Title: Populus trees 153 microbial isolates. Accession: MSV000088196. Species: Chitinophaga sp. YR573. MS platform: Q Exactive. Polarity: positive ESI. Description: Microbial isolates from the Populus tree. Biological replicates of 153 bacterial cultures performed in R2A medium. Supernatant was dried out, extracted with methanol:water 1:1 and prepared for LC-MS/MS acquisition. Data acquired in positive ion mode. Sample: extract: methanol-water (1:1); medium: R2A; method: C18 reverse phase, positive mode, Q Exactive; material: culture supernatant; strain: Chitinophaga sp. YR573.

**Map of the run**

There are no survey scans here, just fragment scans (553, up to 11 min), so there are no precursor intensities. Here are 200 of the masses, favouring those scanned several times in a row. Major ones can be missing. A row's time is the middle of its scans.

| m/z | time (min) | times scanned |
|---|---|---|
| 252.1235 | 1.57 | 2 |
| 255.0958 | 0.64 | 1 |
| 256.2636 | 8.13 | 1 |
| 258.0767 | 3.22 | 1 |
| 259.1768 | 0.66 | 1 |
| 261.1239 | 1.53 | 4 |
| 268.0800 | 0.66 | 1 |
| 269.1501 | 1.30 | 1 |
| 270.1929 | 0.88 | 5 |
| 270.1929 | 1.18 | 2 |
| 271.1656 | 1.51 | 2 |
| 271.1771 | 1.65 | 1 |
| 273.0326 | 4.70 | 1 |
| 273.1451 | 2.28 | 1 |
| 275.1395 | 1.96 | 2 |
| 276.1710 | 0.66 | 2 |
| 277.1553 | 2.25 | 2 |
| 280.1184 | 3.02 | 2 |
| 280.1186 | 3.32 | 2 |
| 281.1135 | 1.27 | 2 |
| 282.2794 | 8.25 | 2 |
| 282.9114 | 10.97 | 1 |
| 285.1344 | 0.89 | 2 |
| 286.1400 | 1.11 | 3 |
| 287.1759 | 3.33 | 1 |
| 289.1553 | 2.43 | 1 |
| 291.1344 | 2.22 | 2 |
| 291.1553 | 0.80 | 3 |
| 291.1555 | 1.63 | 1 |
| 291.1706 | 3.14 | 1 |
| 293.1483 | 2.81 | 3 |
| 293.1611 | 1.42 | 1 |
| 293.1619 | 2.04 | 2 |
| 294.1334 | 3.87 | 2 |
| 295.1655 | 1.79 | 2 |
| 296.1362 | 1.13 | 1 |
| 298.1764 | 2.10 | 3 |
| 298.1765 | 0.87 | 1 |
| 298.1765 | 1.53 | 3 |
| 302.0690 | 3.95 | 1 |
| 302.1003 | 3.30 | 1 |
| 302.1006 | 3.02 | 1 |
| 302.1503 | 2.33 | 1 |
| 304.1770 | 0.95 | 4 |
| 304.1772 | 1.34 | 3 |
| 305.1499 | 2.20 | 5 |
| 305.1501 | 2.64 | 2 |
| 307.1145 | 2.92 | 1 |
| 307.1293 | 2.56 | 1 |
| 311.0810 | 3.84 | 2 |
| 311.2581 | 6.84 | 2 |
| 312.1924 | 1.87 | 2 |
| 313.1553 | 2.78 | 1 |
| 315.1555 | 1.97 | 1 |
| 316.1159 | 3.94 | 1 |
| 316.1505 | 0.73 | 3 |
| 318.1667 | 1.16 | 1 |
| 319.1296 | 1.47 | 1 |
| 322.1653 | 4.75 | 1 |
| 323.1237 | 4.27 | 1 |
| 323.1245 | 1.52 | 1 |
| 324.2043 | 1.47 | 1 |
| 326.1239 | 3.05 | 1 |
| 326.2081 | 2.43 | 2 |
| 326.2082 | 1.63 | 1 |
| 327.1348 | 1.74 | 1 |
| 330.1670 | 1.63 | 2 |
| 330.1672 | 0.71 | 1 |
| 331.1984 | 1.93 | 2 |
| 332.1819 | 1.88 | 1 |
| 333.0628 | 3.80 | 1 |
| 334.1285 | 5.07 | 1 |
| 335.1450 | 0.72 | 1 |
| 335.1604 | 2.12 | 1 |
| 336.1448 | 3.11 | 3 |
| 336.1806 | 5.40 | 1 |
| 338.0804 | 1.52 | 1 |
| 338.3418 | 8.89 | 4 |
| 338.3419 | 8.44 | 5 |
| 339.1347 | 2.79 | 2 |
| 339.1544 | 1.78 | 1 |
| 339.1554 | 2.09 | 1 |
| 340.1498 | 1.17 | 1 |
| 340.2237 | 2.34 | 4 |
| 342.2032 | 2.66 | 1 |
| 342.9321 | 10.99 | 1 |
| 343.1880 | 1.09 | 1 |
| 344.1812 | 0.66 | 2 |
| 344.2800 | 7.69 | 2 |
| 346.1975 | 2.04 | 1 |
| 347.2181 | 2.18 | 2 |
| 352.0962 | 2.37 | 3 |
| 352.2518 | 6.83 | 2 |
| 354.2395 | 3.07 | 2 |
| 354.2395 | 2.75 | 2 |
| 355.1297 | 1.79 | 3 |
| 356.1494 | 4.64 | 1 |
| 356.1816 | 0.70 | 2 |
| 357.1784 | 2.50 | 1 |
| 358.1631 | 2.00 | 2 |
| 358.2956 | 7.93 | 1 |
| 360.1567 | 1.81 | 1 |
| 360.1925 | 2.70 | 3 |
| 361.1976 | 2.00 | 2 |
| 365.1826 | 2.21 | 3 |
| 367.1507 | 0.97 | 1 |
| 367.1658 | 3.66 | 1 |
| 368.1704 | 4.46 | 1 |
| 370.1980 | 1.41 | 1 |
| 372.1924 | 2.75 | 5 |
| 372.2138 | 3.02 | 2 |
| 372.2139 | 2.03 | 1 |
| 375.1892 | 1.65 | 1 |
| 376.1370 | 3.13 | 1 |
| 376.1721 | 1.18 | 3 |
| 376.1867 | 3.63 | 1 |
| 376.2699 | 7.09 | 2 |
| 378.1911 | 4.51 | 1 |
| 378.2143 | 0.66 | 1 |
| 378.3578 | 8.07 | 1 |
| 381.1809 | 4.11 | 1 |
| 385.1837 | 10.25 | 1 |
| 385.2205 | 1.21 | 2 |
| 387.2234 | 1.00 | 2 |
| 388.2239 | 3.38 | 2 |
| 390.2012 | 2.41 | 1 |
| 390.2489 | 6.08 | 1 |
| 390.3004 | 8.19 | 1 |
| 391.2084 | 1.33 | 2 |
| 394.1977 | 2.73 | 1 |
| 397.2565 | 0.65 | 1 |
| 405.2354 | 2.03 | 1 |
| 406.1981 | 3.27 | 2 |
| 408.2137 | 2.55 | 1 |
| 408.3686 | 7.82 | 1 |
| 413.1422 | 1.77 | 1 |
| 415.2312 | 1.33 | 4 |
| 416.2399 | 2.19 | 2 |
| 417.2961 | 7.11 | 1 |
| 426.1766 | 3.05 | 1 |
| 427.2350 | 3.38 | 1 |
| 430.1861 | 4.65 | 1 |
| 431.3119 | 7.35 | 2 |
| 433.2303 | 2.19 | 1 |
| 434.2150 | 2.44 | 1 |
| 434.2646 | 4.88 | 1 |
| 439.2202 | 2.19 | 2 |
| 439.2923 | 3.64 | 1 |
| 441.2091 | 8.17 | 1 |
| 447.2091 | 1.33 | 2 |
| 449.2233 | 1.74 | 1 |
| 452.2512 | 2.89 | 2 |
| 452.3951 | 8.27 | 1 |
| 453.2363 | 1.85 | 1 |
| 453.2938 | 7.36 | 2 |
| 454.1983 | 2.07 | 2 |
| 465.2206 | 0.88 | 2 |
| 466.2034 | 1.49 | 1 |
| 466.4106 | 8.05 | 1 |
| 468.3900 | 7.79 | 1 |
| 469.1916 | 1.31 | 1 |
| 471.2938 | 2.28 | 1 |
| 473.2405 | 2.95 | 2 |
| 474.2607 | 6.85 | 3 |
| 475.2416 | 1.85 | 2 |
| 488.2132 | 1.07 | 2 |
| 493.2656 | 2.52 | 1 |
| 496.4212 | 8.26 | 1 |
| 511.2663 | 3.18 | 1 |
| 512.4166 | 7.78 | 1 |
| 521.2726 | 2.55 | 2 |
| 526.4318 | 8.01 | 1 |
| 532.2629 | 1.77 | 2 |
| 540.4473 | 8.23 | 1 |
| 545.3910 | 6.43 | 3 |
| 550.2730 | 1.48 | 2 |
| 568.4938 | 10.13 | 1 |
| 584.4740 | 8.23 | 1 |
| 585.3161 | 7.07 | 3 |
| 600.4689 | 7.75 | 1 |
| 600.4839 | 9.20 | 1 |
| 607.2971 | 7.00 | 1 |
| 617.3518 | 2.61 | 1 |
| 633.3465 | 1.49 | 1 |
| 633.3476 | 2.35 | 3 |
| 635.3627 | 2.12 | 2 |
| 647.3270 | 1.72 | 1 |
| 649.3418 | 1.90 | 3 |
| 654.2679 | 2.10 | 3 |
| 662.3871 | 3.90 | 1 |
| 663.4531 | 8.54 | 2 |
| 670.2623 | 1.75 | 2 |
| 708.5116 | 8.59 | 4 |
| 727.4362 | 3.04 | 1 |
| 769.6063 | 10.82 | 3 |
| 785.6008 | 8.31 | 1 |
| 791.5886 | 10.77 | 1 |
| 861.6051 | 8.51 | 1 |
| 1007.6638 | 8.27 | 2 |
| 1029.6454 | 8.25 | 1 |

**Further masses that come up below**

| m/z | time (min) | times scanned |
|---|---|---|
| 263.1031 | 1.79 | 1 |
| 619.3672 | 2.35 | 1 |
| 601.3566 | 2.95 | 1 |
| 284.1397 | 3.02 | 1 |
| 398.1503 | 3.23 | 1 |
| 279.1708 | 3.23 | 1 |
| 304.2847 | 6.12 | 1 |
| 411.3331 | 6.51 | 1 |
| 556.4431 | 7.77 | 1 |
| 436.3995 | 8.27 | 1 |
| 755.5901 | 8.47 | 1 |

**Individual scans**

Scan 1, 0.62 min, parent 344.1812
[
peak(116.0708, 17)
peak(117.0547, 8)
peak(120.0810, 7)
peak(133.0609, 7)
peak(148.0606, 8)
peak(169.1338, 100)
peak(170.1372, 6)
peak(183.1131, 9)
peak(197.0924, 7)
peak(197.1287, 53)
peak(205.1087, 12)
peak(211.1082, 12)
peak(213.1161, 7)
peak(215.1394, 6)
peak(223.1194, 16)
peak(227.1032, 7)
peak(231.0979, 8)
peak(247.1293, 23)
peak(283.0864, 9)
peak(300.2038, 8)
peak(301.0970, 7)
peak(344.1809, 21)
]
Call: [M+H]+ of C15H25N3O6; a weak lead is Pro-Val-Glu, CC(C)C(NC(=O)C1CCCN1)C(=O)NC(CCC(=O)O)C(=O)O or something close to it. (p = 0.51).
Peak assignments:
344.1809 C15H26N3O6+ (precursor)
247.1293 C10H19N2O5+
231.0979 C9H15N2O5+
227.1032 C10H15N2O4+
215.1394 C10H19N2O3+
211.1082 C10H15N2O3+
197.1287 C10H17N2O2+
197.0924 C9H13N2O3+
183.1131 C9H15N2O2+
169.1338 C9H17N2O+
148.0606 C5H10NO4+
133.0609 C4H9N2O3+
117.0547 C5H9O3+
116.0708 C5H10NO2+

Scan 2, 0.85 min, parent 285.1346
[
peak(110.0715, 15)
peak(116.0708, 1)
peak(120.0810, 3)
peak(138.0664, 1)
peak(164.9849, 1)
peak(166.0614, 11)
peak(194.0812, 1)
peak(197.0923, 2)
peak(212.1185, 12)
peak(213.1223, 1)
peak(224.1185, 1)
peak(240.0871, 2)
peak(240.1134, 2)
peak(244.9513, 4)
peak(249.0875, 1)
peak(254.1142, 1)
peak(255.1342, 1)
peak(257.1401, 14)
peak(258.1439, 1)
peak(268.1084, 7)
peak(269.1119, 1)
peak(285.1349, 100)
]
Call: [M+H]+ of C15H16N4O2; a weak lead is CYCLO(-HIS-PHE), O=C1NC(Cc2cnc[nH]2)C(=O)NC1Cc1ccccc1 or something close to it. (p = 0.65).
Peak assignments:
285.1349 C15H17N4O2+ (precursor)
268.1084 C15H14N3O2+
257.1401 C14H17N4O+
240.1134 C14H14N3O+
224.1185 C14H14N3+
212.1185 C13H14N3+
166.0614 C7H8N3O2+
138.0664 C6H8N3O+
116.0708 C5H10NO2+
110.0715 C5H8N3+

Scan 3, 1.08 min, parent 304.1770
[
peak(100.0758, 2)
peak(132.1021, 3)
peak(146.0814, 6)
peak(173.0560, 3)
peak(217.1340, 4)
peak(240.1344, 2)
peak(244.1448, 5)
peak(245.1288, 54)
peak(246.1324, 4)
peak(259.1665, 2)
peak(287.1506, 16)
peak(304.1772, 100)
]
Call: [M+H]+ of C15H21N5O2; a weak lead is N=C(N)NCCCC1NC(=O)C(Cc2ccccc2)NC1=O or something close to it. (p = 0.66).
Peak assignments:
304.1772 C15H22N5O2+ (precursor)
287.1506 C15H19N4O2+
245.1288 C14H17N2O2+
244.1448 C14H18N3O+
217.1340 C13H17N2O+
132.1021 C6H14NO2+

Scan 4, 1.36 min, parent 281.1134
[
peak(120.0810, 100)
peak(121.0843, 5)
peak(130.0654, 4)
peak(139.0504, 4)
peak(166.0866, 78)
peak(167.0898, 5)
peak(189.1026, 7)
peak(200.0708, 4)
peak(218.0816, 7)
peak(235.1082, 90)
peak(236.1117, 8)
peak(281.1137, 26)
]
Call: Tentative: Asp-Phe (C13H16N2O5, [M+H]+), NC(CC(=O)O)C(O)=NC(Cc1ccccc1)C(=O)O, or a close isomer.
Peak assignments:
281.1137 C13H17N2O5+ (precursor)
235.1082 C12H15N2O3+
200.0708 C12H10NO2+
166.0866 C9H12NO2+
130.0654 C9H8N+

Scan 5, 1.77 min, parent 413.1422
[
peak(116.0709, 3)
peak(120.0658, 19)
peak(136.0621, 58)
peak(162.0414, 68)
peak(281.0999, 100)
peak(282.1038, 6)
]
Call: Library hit: N6-Threonylcarbamoyladenosine; C15H20N6O8; [M+H]+; CC(O)C(NC(=O)Nc1ncnc2c1ncn2C1OC(CO)C(O)C1O)C(=O)O.
Peak assignments:
281.0999 C10H13N6O4+
162.0414 C6H4N5O+
136.0621 C5H6N5+ protonated adenine

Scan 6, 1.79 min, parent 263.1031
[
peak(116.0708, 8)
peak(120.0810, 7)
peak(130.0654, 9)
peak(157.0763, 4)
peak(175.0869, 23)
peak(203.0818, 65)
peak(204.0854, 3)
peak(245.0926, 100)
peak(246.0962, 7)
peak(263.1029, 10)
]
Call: [M+H]+ of C13H14N2O4; a weak lead is O=C(O)CC1NC(=O)C(Cc2ccccc2)NC1=O or something close to it. (p = 0.65). Class: Carboxylic acids and derivatives.
Peak assignments:
263.1029 C13H15N2O4+ (precursor)
245.0926 C13H13N2O3+
203.0818 C11H11N2O2+
175.0869 C10H11N2O+
130.0654 C9H8N+
116.0708 C5H10NO2+

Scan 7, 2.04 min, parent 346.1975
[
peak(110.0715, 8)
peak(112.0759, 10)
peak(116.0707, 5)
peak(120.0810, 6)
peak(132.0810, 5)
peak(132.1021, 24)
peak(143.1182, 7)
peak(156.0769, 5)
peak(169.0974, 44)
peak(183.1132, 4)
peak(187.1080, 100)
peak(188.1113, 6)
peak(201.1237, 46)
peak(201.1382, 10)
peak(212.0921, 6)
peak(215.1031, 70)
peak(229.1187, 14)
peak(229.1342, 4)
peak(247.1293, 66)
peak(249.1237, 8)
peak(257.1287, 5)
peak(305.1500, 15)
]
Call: [M+H]+ of C15H27N3O6; a weak lead is Ile-Asp-Val, CCC(C)C(N)C(=O)NC(CC(=O)O)C(=O)NC(C(=O)O)C(C)C or something close to it. (p = 0.51).
Peak assignments:
257.1287 C15H17N2O2+
249.1237 C13H17N2O3+
247.1293 C10H19N2O5+
229.1342 C14H17N2O+
229.1187 C10H17N2O4+
215.1031 C9H15N2O4+
212.0921 C10H14NO4+
201.1382 C13H17N2+
201.1237 C9H17N2O3+
187.1080 C8H15N2O3+
183.1132 C9H15N2O2+
169.0974 C8H13N2O2+
156.0769 C6H10N3O2+
143.1182 C7H15N2O+
132.1021 C6H14NO2+
132.0810 C9H10N+
116.0707 C5H10NO2+
112.0759 C6H10NO+
110.0715 C5H8N3+

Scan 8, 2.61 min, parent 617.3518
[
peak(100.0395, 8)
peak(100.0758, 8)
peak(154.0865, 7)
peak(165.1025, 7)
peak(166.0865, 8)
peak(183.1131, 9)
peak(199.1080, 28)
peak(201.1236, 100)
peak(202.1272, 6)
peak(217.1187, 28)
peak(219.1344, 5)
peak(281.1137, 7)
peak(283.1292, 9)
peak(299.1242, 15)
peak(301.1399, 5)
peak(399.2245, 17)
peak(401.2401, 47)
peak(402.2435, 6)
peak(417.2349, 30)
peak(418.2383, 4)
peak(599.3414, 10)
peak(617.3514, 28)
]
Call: [M+H]+ of C27H48N6O10; a weak lead is O=C1CCC(=O)N(O)CCCCCNC(=O)CCC(=O)N(O)CCCCCN(O)C(=O)CCC(=O)N(O)CCCCCN1 or something close to it. (p = 0.52).
Peak assignments:
617.3514 C27H49N6O10+ (precursor)
599.3414 C27H47N6O9+
417.2349 C18H33N4O7+
301.1399 C13H21N2O6+
299.1242 C13H19N2O6+
283.1292 C13H19N2O5+
281.1137 C13H17N2O5+
219.1344 C9H19N2O4+
217.1187 C9H17N2O4+
201.1236 C9H17N2O3+
199.1080 C9H15N2O3+
183.1131 C9H15N2O2+
166.0865 C9H12NO2+
165.1025 C9H13N2O+
154.0865 C8H12NO2+
100.0758 C5H10NO+
100.0395 C4H6NO2+

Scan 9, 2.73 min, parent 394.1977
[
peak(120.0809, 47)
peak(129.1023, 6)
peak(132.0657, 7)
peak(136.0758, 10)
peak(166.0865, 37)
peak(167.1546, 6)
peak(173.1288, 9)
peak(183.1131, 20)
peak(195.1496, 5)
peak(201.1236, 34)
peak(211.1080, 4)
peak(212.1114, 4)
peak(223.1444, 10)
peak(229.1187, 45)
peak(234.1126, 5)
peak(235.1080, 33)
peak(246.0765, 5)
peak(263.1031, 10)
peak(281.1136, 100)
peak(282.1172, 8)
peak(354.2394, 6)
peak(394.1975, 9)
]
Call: [M+H]+ of C19H27N3O6; a weak lead is Leu-Asp-Phe, CC(C)CC(N)C(=O)NC(CC(=O)O)C(=O)NC(Cc1ccccc1)C(=O)O or something close to it. (p = 0.51).
Peak assignments:
394.1975 C19H28N3O6+ (precursor)
281.1136 C13H17N2O5+
263.1031 C13H15N2O4+
246.0765 C13H12NO4+
235.1080 C12H15N2O3+
234.1126 C13H16NO3+
229.1187 C10H17N2O4+
223.1444 C12H19N2O2+
211.1080 C10H15N2O3+
201.1236 C9H17N2O3+
195.1496 C11H19N2O+
183.1131 C9H15N2O2+
173.1288 C8H17N2O2+
167.1546 C10H19N2+
166.0865 C9H12NO2+
136.0758 C8H10NO+
132.0657 C5H10NO3+
129.1023 C6H13N2O+

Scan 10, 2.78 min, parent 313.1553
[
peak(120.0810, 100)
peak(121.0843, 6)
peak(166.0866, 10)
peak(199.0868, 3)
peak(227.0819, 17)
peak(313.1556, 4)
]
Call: Phe-Phe, NC(Cc1ccccc1)C(=O)NC(Cc1ccccc1)C(=O)O or a close isomer (C18H20N2O3, [M+H]+). (p = 0.94).
Peak assignments:
313.1556 C18H21N2O3+ (precursor)
227.0819 C13H11N2O2+
166.0866 C9H12NO2+

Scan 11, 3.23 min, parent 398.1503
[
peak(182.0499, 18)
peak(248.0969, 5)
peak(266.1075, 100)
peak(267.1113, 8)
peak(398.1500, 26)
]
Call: [M+H]+ of C16H23N5O5S, probably 2-Methylthioribosyl-trans-zeatin, CSc1nc(NCC=C(C)CO)c2ncn(C3OC(CO)C(O)C3O)c2n1. (p = 0.70).
Peak assignments:
398.1500 C16H24N5O5S+ (precursor)
266.1075 C11H16N5OS+
248.0969 C11H14N5S+
182.0499 C6H8N5S+
Chance of each structure for C16H23N5O5S [M+H]+:
2-Methylthioribosyl-trans-zeatin, CSc1nc(NCC=C(C)CO)c2ncn(C3OC(CO)C(O)C3O)c2n1, p=0.70
not listed, p=0.30

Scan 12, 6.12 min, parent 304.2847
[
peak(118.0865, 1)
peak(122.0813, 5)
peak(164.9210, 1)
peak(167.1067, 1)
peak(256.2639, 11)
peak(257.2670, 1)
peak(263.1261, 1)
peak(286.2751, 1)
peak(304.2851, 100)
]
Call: [M+H]+ of C17H37NO3; a weak lead is N,N-bis(2-hydroxyethyl)tridecan-1-amine oxide, CCCCCCCCCCCCC[N+]([O-])(CCO)CCO or something close to it. (p = 0.68).
Peak assignments:
304.2851 C17H38NO3+ (precursor)
286.2751 C17H36NO2+
256.2639 C16H34NO+
122.0813 C4H12NO3+
118.0865 C5H12NO2+

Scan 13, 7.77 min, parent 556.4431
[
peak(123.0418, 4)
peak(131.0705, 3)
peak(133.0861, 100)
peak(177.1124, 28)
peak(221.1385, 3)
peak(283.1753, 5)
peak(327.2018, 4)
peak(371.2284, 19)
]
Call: [M+NH4]+ of C28H58O9; a weak lead is Octaethylene glycol monododecyl ether, CCCCCCCCCCCCOCCOCCOCCOCCOCCOCCOCCOCCO or something close to it. (p = 0.67).
Peak assignments:
371.2284 C16H35O9+
327.2018 C14H31O8+
283.1753 C12H27O7+
177.1124 C8H17O4+
133.0861 C6H13O3+

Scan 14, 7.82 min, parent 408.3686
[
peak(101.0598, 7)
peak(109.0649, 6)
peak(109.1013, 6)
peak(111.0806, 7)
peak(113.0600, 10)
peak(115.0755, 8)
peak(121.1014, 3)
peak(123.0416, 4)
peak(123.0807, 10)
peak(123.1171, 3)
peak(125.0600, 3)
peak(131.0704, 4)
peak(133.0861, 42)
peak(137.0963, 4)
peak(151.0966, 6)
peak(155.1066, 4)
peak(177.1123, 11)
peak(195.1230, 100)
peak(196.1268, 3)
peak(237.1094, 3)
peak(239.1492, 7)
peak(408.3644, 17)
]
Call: [M+NH4]+ of C22H46O5; a weak lead is 2-[2-[2-(2-tetradecoxyethoxy)ethoxy]ethoxy]ethanol, CCCCCCCCCCCCCCOCCOCCOCCOCCO or something close to it. (p = 0.69).
Peak assignments:
408.3644 C22H50NO5+ (precursor)
195.1230 C8H19O5+
151.0966 C6H15O4+
123.0807 C8H11O+
115.0755 C6H11O2+
113.0600 C6H9O2+
111.0806 C7H11O+
109.1013 C8H13+
109.0649 C7H9O+
101.0598 C5H9O2+

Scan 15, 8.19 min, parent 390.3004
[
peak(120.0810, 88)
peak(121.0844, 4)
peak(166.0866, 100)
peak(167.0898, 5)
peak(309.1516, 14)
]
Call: Likely Phe-C15:0, CCCCCCCCCCCCCCC(=O)NC(Cc1ccccc1)C(=O)O or a close isomer (C24H39NO3, [M+H]+). (p = 0.85).
Peak assignments:
166.0866 C9H12NO2+

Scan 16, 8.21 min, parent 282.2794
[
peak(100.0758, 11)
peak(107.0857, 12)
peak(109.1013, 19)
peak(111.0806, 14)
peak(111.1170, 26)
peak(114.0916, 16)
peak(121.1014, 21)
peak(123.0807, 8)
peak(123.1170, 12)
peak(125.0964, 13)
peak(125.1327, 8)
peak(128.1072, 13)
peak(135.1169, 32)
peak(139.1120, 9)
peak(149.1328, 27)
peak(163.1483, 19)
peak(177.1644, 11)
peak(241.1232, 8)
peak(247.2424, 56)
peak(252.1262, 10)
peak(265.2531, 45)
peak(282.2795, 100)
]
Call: A weak lead: FA 18:1 amide, C18H35NO, [M+H]+. (p = 0.52).
Peak assignments:
282.2795 C18H36NO+ (precursor)
265.2531 C18H33O+
247.2424 C18H31+
149.1328 C11H17+
139.1120 C9H15O+
135.1169 C10H15+
128.1072 C7H14NO+
125.1327 C9H17+
125.0964 C8H13O+
123.1170 C9H15+
123.0807 C8H11O+
121.1014 C9H13+
114.0916 C6H12NO+
111.1170 C8H15+
111.0806 C7H11O+
109.1013 C8H13+
107.0857 C8H11+
100.0758 C5H10NO+

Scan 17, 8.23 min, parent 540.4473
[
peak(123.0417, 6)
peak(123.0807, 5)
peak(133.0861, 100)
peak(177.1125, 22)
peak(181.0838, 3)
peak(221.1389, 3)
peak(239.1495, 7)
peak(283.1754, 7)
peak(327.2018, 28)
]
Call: [M+NH4]+ of C28H58O8; a weak lead is CCCCCCCCCCCCCCOCCOCCOCCOCCOCCOCCOCCO or something close to it. (p = 0.50).
Peak assignments:
327.2018 C14H31O8+
283.1754 C12H27O7+
239.1495 C10H23O6+
123.0807 C8H11O+

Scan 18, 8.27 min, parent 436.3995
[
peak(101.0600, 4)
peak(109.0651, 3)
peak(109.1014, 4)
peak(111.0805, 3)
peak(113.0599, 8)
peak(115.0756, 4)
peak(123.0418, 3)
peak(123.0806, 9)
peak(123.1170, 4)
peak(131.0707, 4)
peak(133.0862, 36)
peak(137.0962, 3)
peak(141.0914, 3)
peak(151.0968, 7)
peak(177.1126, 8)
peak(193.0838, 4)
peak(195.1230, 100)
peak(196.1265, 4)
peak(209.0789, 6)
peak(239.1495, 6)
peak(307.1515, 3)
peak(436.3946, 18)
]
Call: [M+NH4]+ of C24H50O5; a weak lead is 2-[2-[2-(2-hexadecoxyethoxy)ethoxy]ethoxy]ethanol, CCCCCCCCCCCCCCCCOCCOCCOCCOCCO or something close to it. (p = 0.68). Class: Organooxygen compounds.
Peak assignments:
195.1230 C8H19O5+
151.0968 C6H15O4+
131.0707 C6H11O3+
123.1170 C9H15+
123.0806 C8H11O+
115.0756 C6H11O2+
113.0599 C6H9O2+

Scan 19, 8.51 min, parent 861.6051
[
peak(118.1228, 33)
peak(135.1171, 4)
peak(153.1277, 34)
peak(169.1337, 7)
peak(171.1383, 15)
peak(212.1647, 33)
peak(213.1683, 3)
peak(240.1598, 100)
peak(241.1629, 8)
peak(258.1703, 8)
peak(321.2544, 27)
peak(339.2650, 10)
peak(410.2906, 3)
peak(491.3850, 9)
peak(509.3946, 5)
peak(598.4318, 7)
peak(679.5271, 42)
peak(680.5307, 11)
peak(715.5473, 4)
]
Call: [M+H]+ of C45H84N2O13; a weak lead is CCCCCCCC(CC(=O)NC(CO)C(=O)NC(CO)CC(C)C)OC(=O)CC(CCCCCCC)OC(=O)CC(CCCCCCC)OC1OC(C)C(O)C(O)C1O or something close to it. (p = 0.51).
Peak assignments:
679.5271 C39H71N2O7+
598.4318 C33H60NO8+
509.3946 C29H53N2O5+
491.3850 C29H51N2O4+
339.2650 C19H35N2O3+
321.2544 C19H33N2O2+
258.1703 C13H24NO4+
240.1598 C13H22NO3+
212.1647 C12H22NO2+
171.1383 C10H19O2+
169.1337 C9H17N2O+
153.1277 C10H17O+
135.1171 C10H15+
118.1228 C6H16NO+
Chance of each structure for C45H84N2O13 [M+H]+:
CCCCCCCC(CC(=O)NC(CO)C(=O)NC(CO)CC(C)C)OC(=O)CC(CCCCCCC)OC(=O)CC(CCCCCCC)OC1OC(C)C(O)C(O)C1O, p=0.11
not listed, p=0.89

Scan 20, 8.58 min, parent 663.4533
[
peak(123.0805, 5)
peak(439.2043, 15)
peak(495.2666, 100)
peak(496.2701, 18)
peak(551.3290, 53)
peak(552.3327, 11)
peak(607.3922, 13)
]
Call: [M+H]+ of C42H63O4P, probably Tris(2,4-di-tert-butylphenyl)phosphate, CC(C)(C)c1ccc(OP(=O)(Oc2ccc(C(C)(C)C)cc2C(C)(C)C)Oc2ccc(C(C)(C)C)cc2C(C)(C)C)c(C(C)(C)C)c1. (p = 0.83).
Peak assignments:
607.3922 C38H56O4P+
551.3290 C34H48O4P+
495.2666 C30H40O4P+
439.2043 C26H32O4P+
123.0805 C8H11O+
Chance of each structure for C42H63O4P [M+H]+:
Tris(2,4-di-tert-butylphenyl)phosphate, CC(C)(C)c1ccc(OP(=O)(Oc2ccc(C(C)(C)C)cc2C(C)(C)C)Oc2ccc(C(C)(C)C)cc2C(C)(C)C)c(C(C)(C)C)c1, p=0.83
not listed, p=0.17

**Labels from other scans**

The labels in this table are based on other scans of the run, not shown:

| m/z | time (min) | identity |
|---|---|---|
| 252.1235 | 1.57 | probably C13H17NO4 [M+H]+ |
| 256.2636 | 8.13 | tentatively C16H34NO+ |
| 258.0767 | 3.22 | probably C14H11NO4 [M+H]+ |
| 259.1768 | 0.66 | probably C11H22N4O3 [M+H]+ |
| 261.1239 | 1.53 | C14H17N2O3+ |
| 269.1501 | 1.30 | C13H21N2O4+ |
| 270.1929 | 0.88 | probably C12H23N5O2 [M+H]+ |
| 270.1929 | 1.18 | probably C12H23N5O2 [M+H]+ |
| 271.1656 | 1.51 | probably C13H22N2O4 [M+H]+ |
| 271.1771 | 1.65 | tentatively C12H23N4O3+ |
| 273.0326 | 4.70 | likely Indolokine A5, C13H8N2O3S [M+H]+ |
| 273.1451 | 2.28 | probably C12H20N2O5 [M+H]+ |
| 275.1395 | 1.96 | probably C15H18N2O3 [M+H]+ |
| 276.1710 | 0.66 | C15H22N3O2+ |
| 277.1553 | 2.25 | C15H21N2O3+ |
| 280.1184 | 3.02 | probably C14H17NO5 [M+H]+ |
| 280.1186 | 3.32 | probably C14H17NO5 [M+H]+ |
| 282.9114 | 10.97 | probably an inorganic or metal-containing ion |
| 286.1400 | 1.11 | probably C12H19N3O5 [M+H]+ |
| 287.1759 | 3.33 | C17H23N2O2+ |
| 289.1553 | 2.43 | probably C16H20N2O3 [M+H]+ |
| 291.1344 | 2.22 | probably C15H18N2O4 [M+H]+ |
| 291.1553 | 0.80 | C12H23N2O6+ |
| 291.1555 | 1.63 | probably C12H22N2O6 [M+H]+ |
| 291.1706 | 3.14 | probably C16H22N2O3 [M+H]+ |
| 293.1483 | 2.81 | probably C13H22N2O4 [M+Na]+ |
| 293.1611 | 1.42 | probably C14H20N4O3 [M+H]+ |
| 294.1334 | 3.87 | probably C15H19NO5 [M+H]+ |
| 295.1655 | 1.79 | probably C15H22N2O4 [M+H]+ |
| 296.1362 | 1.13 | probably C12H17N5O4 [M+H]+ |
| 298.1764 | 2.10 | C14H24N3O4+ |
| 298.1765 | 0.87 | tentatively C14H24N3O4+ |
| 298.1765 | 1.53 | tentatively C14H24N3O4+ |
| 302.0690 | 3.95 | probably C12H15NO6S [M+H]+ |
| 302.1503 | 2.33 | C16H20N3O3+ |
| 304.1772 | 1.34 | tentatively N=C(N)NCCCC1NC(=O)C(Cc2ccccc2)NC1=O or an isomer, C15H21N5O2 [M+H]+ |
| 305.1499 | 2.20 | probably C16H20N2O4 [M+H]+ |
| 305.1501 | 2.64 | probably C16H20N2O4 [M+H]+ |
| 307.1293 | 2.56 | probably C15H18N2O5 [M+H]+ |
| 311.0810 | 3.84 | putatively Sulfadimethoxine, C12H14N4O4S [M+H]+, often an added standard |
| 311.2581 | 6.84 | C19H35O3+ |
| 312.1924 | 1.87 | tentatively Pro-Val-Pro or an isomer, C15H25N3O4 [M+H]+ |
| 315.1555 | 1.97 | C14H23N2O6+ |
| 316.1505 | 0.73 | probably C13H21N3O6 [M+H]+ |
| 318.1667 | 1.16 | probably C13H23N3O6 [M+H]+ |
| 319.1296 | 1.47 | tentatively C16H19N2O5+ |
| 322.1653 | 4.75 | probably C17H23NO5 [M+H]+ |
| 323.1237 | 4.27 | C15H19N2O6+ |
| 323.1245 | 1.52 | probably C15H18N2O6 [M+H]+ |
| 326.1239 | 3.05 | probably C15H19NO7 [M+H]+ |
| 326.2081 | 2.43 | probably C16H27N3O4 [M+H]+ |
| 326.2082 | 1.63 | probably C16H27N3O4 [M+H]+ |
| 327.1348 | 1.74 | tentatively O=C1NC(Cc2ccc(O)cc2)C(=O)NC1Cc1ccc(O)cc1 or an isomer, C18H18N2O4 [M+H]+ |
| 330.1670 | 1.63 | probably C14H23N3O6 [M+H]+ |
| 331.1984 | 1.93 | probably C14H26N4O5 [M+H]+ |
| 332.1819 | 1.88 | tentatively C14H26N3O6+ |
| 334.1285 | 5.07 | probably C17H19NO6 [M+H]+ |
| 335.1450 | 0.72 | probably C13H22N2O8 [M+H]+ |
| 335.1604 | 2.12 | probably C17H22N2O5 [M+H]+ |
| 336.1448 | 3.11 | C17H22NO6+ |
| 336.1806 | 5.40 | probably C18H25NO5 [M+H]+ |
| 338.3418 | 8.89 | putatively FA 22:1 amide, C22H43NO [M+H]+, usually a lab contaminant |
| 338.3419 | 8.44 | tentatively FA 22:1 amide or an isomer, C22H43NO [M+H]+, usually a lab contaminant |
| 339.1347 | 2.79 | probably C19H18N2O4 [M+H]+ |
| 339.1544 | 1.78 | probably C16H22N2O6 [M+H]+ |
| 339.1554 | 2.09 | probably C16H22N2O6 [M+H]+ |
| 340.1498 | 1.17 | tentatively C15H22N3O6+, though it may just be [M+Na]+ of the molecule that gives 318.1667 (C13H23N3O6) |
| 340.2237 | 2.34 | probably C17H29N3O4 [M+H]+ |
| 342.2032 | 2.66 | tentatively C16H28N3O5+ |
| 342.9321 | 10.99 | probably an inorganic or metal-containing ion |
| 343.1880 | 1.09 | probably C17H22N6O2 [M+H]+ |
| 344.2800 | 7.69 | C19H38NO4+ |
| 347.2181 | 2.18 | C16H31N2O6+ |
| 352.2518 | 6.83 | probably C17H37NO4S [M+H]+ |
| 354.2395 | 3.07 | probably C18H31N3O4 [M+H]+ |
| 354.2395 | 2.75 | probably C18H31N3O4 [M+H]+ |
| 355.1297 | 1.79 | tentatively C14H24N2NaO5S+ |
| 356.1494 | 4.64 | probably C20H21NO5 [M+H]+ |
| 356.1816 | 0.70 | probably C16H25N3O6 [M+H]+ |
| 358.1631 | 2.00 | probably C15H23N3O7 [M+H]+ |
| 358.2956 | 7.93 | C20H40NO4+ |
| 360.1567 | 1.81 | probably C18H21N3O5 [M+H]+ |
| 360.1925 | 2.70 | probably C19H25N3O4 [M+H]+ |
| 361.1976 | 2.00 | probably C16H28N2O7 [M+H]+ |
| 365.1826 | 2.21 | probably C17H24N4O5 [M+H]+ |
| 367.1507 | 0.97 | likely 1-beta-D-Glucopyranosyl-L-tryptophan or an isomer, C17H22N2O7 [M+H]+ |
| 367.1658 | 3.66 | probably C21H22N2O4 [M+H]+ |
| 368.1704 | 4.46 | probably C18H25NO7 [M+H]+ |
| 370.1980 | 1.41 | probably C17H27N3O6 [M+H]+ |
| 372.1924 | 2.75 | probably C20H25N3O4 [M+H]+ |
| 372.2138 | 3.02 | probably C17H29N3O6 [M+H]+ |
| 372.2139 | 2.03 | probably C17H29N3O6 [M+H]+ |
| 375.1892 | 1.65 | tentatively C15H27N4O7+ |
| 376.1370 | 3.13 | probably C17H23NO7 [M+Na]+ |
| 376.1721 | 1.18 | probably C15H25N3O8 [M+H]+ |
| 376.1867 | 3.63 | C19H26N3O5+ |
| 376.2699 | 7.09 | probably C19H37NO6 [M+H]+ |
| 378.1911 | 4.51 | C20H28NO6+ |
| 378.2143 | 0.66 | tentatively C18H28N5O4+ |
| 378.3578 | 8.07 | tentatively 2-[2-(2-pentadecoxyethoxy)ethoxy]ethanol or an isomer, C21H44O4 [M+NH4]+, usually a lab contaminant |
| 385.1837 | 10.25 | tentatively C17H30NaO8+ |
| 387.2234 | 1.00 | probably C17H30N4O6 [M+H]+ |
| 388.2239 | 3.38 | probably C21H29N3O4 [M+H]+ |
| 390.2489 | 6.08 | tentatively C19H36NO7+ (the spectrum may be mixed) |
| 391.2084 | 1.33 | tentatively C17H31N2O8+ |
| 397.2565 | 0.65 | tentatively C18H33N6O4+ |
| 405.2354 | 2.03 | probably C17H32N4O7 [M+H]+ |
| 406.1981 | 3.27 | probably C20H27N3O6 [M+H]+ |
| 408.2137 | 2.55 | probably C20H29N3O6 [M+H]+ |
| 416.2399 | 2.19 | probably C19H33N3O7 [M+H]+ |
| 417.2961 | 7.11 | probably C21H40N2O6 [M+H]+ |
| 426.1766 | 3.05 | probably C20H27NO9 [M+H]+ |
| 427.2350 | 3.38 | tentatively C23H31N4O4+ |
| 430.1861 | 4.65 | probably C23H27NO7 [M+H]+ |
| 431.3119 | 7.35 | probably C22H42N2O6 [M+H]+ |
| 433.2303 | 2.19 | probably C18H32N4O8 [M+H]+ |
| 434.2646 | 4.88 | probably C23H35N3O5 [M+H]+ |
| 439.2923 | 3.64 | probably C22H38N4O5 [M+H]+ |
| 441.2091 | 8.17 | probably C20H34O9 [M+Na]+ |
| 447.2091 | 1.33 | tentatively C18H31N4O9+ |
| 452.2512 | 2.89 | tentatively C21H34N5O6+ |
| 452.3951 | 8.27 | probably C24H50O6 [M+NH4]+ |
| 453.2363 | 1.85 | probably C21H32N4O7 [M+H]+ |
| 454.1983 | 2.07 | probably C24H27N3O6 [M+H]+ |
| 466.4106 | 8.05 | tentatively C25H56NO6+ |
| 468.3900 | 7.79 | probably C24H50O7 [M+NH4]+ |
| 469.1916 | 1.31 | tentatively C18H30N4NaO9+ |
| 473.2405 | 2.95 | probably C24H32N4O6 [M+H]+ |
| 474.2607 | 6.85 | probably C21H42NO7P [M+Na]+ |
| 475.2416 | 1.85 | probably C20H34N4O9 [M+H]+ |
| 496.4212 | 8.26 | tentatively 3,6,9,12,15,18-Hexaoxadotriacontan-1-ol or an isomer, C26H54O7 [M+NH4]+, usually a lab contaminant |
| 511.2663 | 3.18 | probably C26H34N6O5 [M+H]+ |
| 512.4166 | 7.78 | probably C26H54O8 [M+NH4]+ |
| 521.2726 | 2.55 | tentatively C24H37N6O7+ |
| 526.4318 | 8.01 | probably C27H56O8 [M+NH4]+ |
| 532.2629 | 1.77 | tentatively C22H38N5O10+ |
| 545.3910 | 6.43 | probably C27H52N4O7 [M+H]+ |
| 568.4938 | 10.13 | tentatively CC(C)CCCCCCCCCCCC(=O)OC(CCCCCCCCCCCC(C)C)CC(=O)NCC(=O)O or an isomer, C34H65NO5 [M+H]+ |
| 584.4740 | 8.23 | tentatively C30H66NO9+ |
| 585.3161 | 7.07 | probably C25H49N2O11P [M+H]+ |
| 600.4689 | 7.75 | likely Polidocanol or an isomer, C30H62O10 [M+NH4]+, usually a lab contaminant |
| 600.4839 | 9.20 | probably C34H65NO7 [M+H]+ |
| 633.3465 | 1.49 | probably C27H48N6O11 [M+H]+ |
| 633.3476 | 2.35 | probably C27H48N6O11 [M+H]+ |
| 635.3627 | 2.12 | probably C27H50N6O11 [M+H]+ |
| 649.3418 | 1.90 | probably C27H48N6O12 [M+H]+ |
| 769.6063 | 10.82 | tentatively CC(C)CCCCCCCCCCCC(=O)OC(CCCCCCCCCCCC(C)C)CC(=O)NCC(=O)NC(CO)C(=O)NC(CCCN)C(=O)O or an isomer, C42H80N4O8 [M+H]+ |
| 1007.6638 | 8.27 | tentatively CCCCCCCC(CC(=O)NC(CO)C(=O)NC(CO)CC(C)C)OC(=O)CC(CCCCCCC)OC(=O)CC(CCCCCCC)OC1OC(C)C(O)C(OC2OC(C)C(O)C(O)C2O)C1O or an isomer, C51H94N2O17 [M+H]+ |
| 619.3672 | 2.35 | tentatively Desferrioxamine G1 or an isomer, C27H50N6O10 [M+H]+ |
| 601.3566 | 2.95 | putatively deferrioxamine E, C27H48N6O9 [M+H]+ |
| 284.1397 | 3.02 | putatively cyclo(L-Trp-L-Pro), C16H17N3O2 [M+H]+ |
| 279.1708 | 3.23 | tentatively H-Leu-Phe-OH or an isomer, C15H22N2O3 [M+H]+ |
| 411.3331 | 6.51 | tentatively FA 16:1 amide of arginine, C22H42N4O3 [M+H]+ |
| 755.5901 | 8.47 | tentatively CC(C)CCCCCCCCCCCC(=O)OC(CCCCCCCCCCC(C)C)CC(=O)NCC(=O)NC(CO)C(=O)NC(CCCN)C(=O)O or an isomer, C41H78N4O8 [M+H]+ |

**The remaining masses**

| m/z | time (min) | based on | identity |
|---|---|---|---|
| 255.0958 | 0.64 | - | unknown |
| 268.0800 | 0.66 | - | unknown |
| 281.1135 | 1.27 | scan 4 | tentatively Asp-Phe or an isomer, C13H16N2O5 [M+H]+ |
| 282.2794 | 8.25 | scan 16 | tentatively FA 18:1 amide, C18H35NO [M+H]+, usually a lab contaminant |
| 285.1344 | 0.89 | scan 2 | tentatively CYCLO(-HIS-PHE) or an isomer, C15H16N4O2 [M+H]+ |
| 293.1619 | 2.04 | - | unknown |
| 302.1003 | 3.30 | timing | probably [M+Na]+ of the molecule that gives 280.1186 (C14H17NO5) |
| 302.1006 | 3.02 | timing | probably [M+Na]+ of the molecule that gives 280.1184 (C14H17NO5) |
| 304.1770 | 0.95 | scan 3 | tentatively N=C(N)NCCCC1NC(=O)C(Cc2ccccc2)NC1=O or an isomer, C15H21N5O2 [M+H]+ |
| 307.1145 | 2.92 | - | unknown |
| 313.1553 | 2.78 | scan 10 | Phe-Phe or an isomer, C18H20N2O3 [M+H]+ |
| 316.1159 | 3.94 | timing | probably [M+Na]+ of the molecule that gives 294.1334 (C15H19NO5) |
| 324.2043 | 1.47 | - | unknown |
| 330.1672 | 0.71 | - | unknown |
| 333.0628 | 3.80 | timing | probably [M+Na]+ of the molecule that gives 311.0810 (putatively Sulfadimethoxine), often an added standard |
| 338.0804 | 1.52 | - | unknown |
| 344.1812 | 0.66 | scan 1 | tentatively Pro-Val-Glu or an isomer, C15H25N3O6 [M+H]+ |
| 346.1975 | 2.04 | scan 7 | tentatively Ile-Asp-Val or an isomer, C15H27N3O6 [M+H]+ |
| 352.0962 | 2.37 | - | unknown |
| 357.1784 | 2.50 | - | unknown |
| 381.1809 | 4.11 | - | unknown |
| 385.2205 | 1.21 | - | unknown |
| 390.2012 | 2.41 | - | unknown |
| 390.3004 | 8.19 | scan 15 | likely Phe-C15:0 or an isomer, C24H39NO3 [M+H]+ |
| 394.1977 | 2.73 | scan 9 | tentatively Leu-Asp-Phe or an isomer, C19H27N3O6 [M+H]+ |
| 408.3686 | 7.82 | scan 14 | tentatively 2-[2-[2-(2-tetradecoxyethoxy)ethoxy]ethoxy]ethanol or an isomer, C22H46O5 [M+NH4]+, usually a lab contaminant |
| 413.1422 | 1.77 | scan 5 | putatively N6-Threonylcarbamoyladenosine, C15H20N6O8 [M+H]+ |
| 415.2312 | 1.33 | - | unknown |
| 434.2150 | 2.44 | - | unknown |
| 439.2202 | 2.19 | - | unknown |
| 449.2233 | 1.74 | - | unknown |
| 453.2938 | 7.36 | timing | probably [M+Na]+ of the molecule that gives 431.3119 (C22H42N2O6) |
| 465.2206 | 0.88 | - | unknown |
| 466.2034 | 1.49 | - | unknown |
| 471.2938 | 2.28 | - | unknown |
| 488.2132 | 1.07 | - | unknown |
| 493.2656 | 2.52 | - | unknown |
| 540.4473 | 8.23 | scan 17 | tentatively CCCCCCCCCCCCCCOCCOCCOCCOCCOCCOCCOCCO or an isomer, C28H58O8 [M+NH4]+, usually a lab contaminant |
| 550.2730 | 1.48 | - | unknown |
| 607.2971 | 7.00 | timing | probably [M+Na]+ of the molecule that gives 585.3161 (C25H49N2O11P) |
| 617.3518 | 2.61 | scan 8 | tentatively O=C1CCC(=O)N(O)CCCCCNC(=O)CCC(=O)N(O)CCCCCN(O)C(=O)CCC(=O)N(O)CCCCCN1 or an isomer, C27H48N6O10 [M+H]+ |
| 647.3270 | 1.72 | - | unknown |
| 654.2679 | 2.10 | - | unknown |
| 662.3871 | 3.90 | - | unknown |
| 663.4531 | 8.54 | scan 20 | likely Tris(2,4-di-tert-butylphenyl)phosphate, C42H63O4P [M+H]+, usually a lab contaminant |
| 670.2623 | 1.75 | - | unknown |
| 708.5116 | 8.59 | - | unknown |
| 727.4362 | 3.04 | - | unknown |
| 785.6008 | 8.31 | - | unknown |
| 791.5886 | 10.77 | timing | probably [M+Na]+ of the molecule that gives 769.6063 (C42H80N4O8) |
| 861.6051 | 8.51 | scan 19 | tentatively CCCCCCCC(CC(=O)NC(CO)C(=O)NC(CO)CC(C)C)OC(=O)CC(CCCCCCC)OC(=O)CC(CCCCCCC)OC1OC(C)C(O)C(O)C1O or an isomer, C45H84N2O13 [M+H]+ |
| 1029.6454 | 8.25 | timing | probably [M+Na]+ of the molecule that gives 1007.6638 (C51H94N2O17) |
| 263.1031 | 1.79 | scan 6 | tentatively O=C(O)CC1NC(=O)C(Cc2ccccc2)NC1=O or an isomer, C13H14N2O4 [M+H]+ |
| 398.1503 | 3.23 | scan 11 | likely 2-Methylthioribosyl-trans-zeatin, C16H23N5O5S [M+H]+ |
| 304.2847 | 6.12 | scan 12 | tentatively N,N-bis(2-hydroxyethyl)tridecan-1-amine oxide or an isomer, C17H37NO3 [M+H]+, usually a lab contaminant |
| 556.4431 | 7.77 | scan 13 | tentatively Octaethylene glycol monododecyl ether or an isomer, C28H58O9 [M+NH4]+, usually a lab contaminant |
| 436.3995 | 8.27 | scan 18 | tentatively 2-[2-[2-(2-hexadecoxyethoxy)ethoxy]ethoxy]ethanol or an isomer, C24H50O5 [M+NH4]+, usually a lab contaminant |

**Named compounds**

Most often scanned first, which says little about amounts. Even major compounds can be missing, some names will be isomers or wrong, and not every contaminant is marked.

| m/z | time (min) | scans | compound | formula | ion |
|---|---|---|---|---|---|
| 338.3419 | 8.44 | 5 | tentatively FA 22:1 amide or an isomer, usually a lab contaminant | C22H43NO | [M+H]+ |
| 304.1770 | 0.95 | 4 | tentatively N=C(N)NCCCC1NC(=O)C(Cc2ccccc2)NC1=O or an isomer | C15H21N5O2 | [M+H]+ |
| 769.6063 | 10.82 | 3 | tentatively CC(C)CCCCCCCCCCCC(=O)OC(CCCCCCCCCCCC(C)C)CC(=O)NCC(=O)NC(CO)C(=O)NC(CCCN)C(=O)O or an isomer | C42H80N4O8 | [M+H]+ |
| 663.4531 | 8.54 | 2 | likely Tris(2,4-di-tert-butylphenyl)phosphate, usually a lab contaminant | C42H63O4P | [M+H]+ |
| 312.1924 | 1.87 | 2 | tentatively Pro-Val-Pro or an isomer | C15H25N3O4 | [M+H]+ |
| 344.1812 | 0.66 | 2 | tentatively Pro-Val-Glu or an isomer | C15H25N3O6 | [M+H]+ |
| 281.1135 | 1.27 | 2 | tentatively Asp-Phe or an isomer | C13H16N2O5 | [M+H]+ |
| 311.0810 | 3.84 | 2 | putatively Sulfadimethoxine, often an added standard | C12H14N4O4S | [M+H]+ |
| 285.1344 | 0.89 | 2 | tentatively CYCLO(-HIS-PHE) or an isomer | C15H16N4O2 | [M+H]+ |
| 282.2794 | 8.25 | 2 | tentatively FA 18:1 amide, usually a lab contaminant | C18H35NO | [M+H]+ |
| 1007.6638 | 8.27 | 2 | tentatively CCCCCCCC(CC(=O)NC(CO)C(=O)NC(CO)CC(C)C)OC(=O)CC(CCCCCCC)OC(=O)CC(CCCCCCC)OC1OC(C)C(O)C(OC2OC(C)C(O)C(O)C2O)C1O or an isomer | C51H94N2O17 | [M+H]+ |
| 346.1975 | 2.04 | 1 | tentatively Ile-Asp-Val or an isomer | C15H27N3O6 | [M+H]+ |
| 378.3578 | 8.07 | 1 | tentatively 2-[2-(2-pentadecoxyethoxy)ethoxy]ethanol or an isomer, usually a lab contaminant | C21H44O4 | [M+NH4]+ |
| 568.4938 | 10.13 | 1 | tentatively CC(C)CCCCCCCCCCCC(=O)OC(CCCCCCCCCCCC(C)C)CC(=O)NCC(=O)O or an isomer | C34H65NO5 | [M+H]+ |
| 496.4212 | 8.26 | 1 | tentatively 3,6,9,12,15,18-Hexaoxadotriacontan-1-ol or an isomer, usually a lab contaminant | C26H54O7 | [M+NH4]+ |
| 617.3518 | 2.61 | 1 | tentatively O=C1CCC(=O)N(O)CCCCCNC(=O)CCC(=O)N(O)CCCCCN(O)C(=O)CCC(=O)N(O)CCCCCN1 or an isomer | C27H48N6O10 | [M+H]+ |
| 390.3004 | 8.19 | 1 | likely Phe-C15:0 or an isomer | C24H39NO3 | [M+H]+ |
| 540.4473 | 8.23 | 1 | tentatively CCCCCCCCCCCCCCOCCOCCOCCOCCOCCOCCOCCO or an isomer, usually a lab contaminant | C28H58O8 | [M+NH4]+ |
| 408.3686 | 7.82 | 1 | tentatively 2-[2-[2-(2-tetradecoxyethoxy)ethoxy]ethoxy]ethanol or an isomer, usually a lab contaminant | C22H46O5 | [M+NH4]+ |
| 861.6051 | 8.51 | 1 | tentatively CCCCCCCC(CC(=O)NC(CO)C(=O)NC(CO)CC(C)C)OC(=O)CC(CCCCCCC)OC(=O)CC(CCCCCCC)OC1OC(C)C(O)C(O)C1O or an isomer | C45H84N2O13 | [M+H]+ |
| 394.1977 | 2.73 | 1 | tentatively Leu-Asp-Phe or an isomer | C19H27N3O6 | [M+H]+ |
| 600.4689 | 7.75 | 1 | likely Polidocanol or an isomer, usually a lab contaminant | C30H62O10 | [M+NH4]+ |
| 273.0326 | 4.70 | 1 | likely Indolokine A5 | C13H8N2O3S | [M+H]+ |
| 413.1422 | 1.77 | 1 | putatively N6-Threonylcarbamoyladenosine | C15H20N6O8 | [M+H]+ |
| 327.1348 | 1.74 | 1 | tentatively O=C1NC(Cc2ccc(O)cc2)C(=O)NC1Cc1ccc(O)cc1 or an isomer | C18H18N2O4 | [M+H]+ |
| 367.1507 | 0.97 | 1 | likely 1-beta-D-Glucopyranosyl-L-tryptophan or an isomer | C17H22N2O7 | [M+H]+ |
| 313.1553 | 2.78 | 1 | Phe-Phe or an isomer | C18H20N2O3 | [M+H]+ |
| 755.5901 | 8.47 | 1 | tentatively CC(C)CCCCCCCCCCCC(=O)OC(CCCCCCCCCCC(C)C)CC(=O)NCC(=O)NC(CO)C(=O)NC(CCCN)C(=O)O or an isomer | C41H78N4O8 | [M+H]+ |
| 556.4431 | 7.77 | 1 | tentatively Octaethylene glycol monododecyl ether or an isomer, usually a lab contaminant | C28H58O9 | [M+NH4]+ |
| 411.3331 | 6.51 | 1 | tentatively FA 16:1 amide of arginine | C22H42N4O3 | [M+H]+ |
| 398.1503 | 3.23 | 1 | likely 2-Methylthioribosyl-trans-zeatin | C16H23N5O5S | [M+H]+ |
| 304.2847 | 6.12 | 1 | tentatively N,N-bis(2-hydroxyethyl)tridecan-1-amine oxide or an isomer, usually a lab contaminant | C17H37NO3 | [M+H]+ |
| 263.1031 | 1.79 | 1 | tentatively O=C(O)CC1NC(=O)C(Cc2ccccc2)NC1=O or an isomer | C13H14N2O4 | [M+H]+ |
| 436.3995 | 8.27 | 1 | tentatively 2-[2-[2-(2-hexadecoxyethoxy)ethoxy]ethoxy]ethanol or an isomer, usually a lab contaminant | C24H50O5 | [M+NH4]+ |
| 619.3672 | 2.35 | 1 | tentatively Desferrioxamine G1 or an isomer | C27H50N6O10 | [M+H]+ |
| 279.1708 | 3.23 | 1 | tentatively H-Leu-Phe-OH or an isomer | C15H22N2O3 | [M+H]+ |
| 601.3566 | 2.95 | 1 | putatively deferrioxamine E | C27H48N6O9 | [M+H]+ |
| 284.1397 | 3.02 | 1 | putatively cyclo(L-Trp-L-Pro) | C16H17N3O2 | [M+H]+ |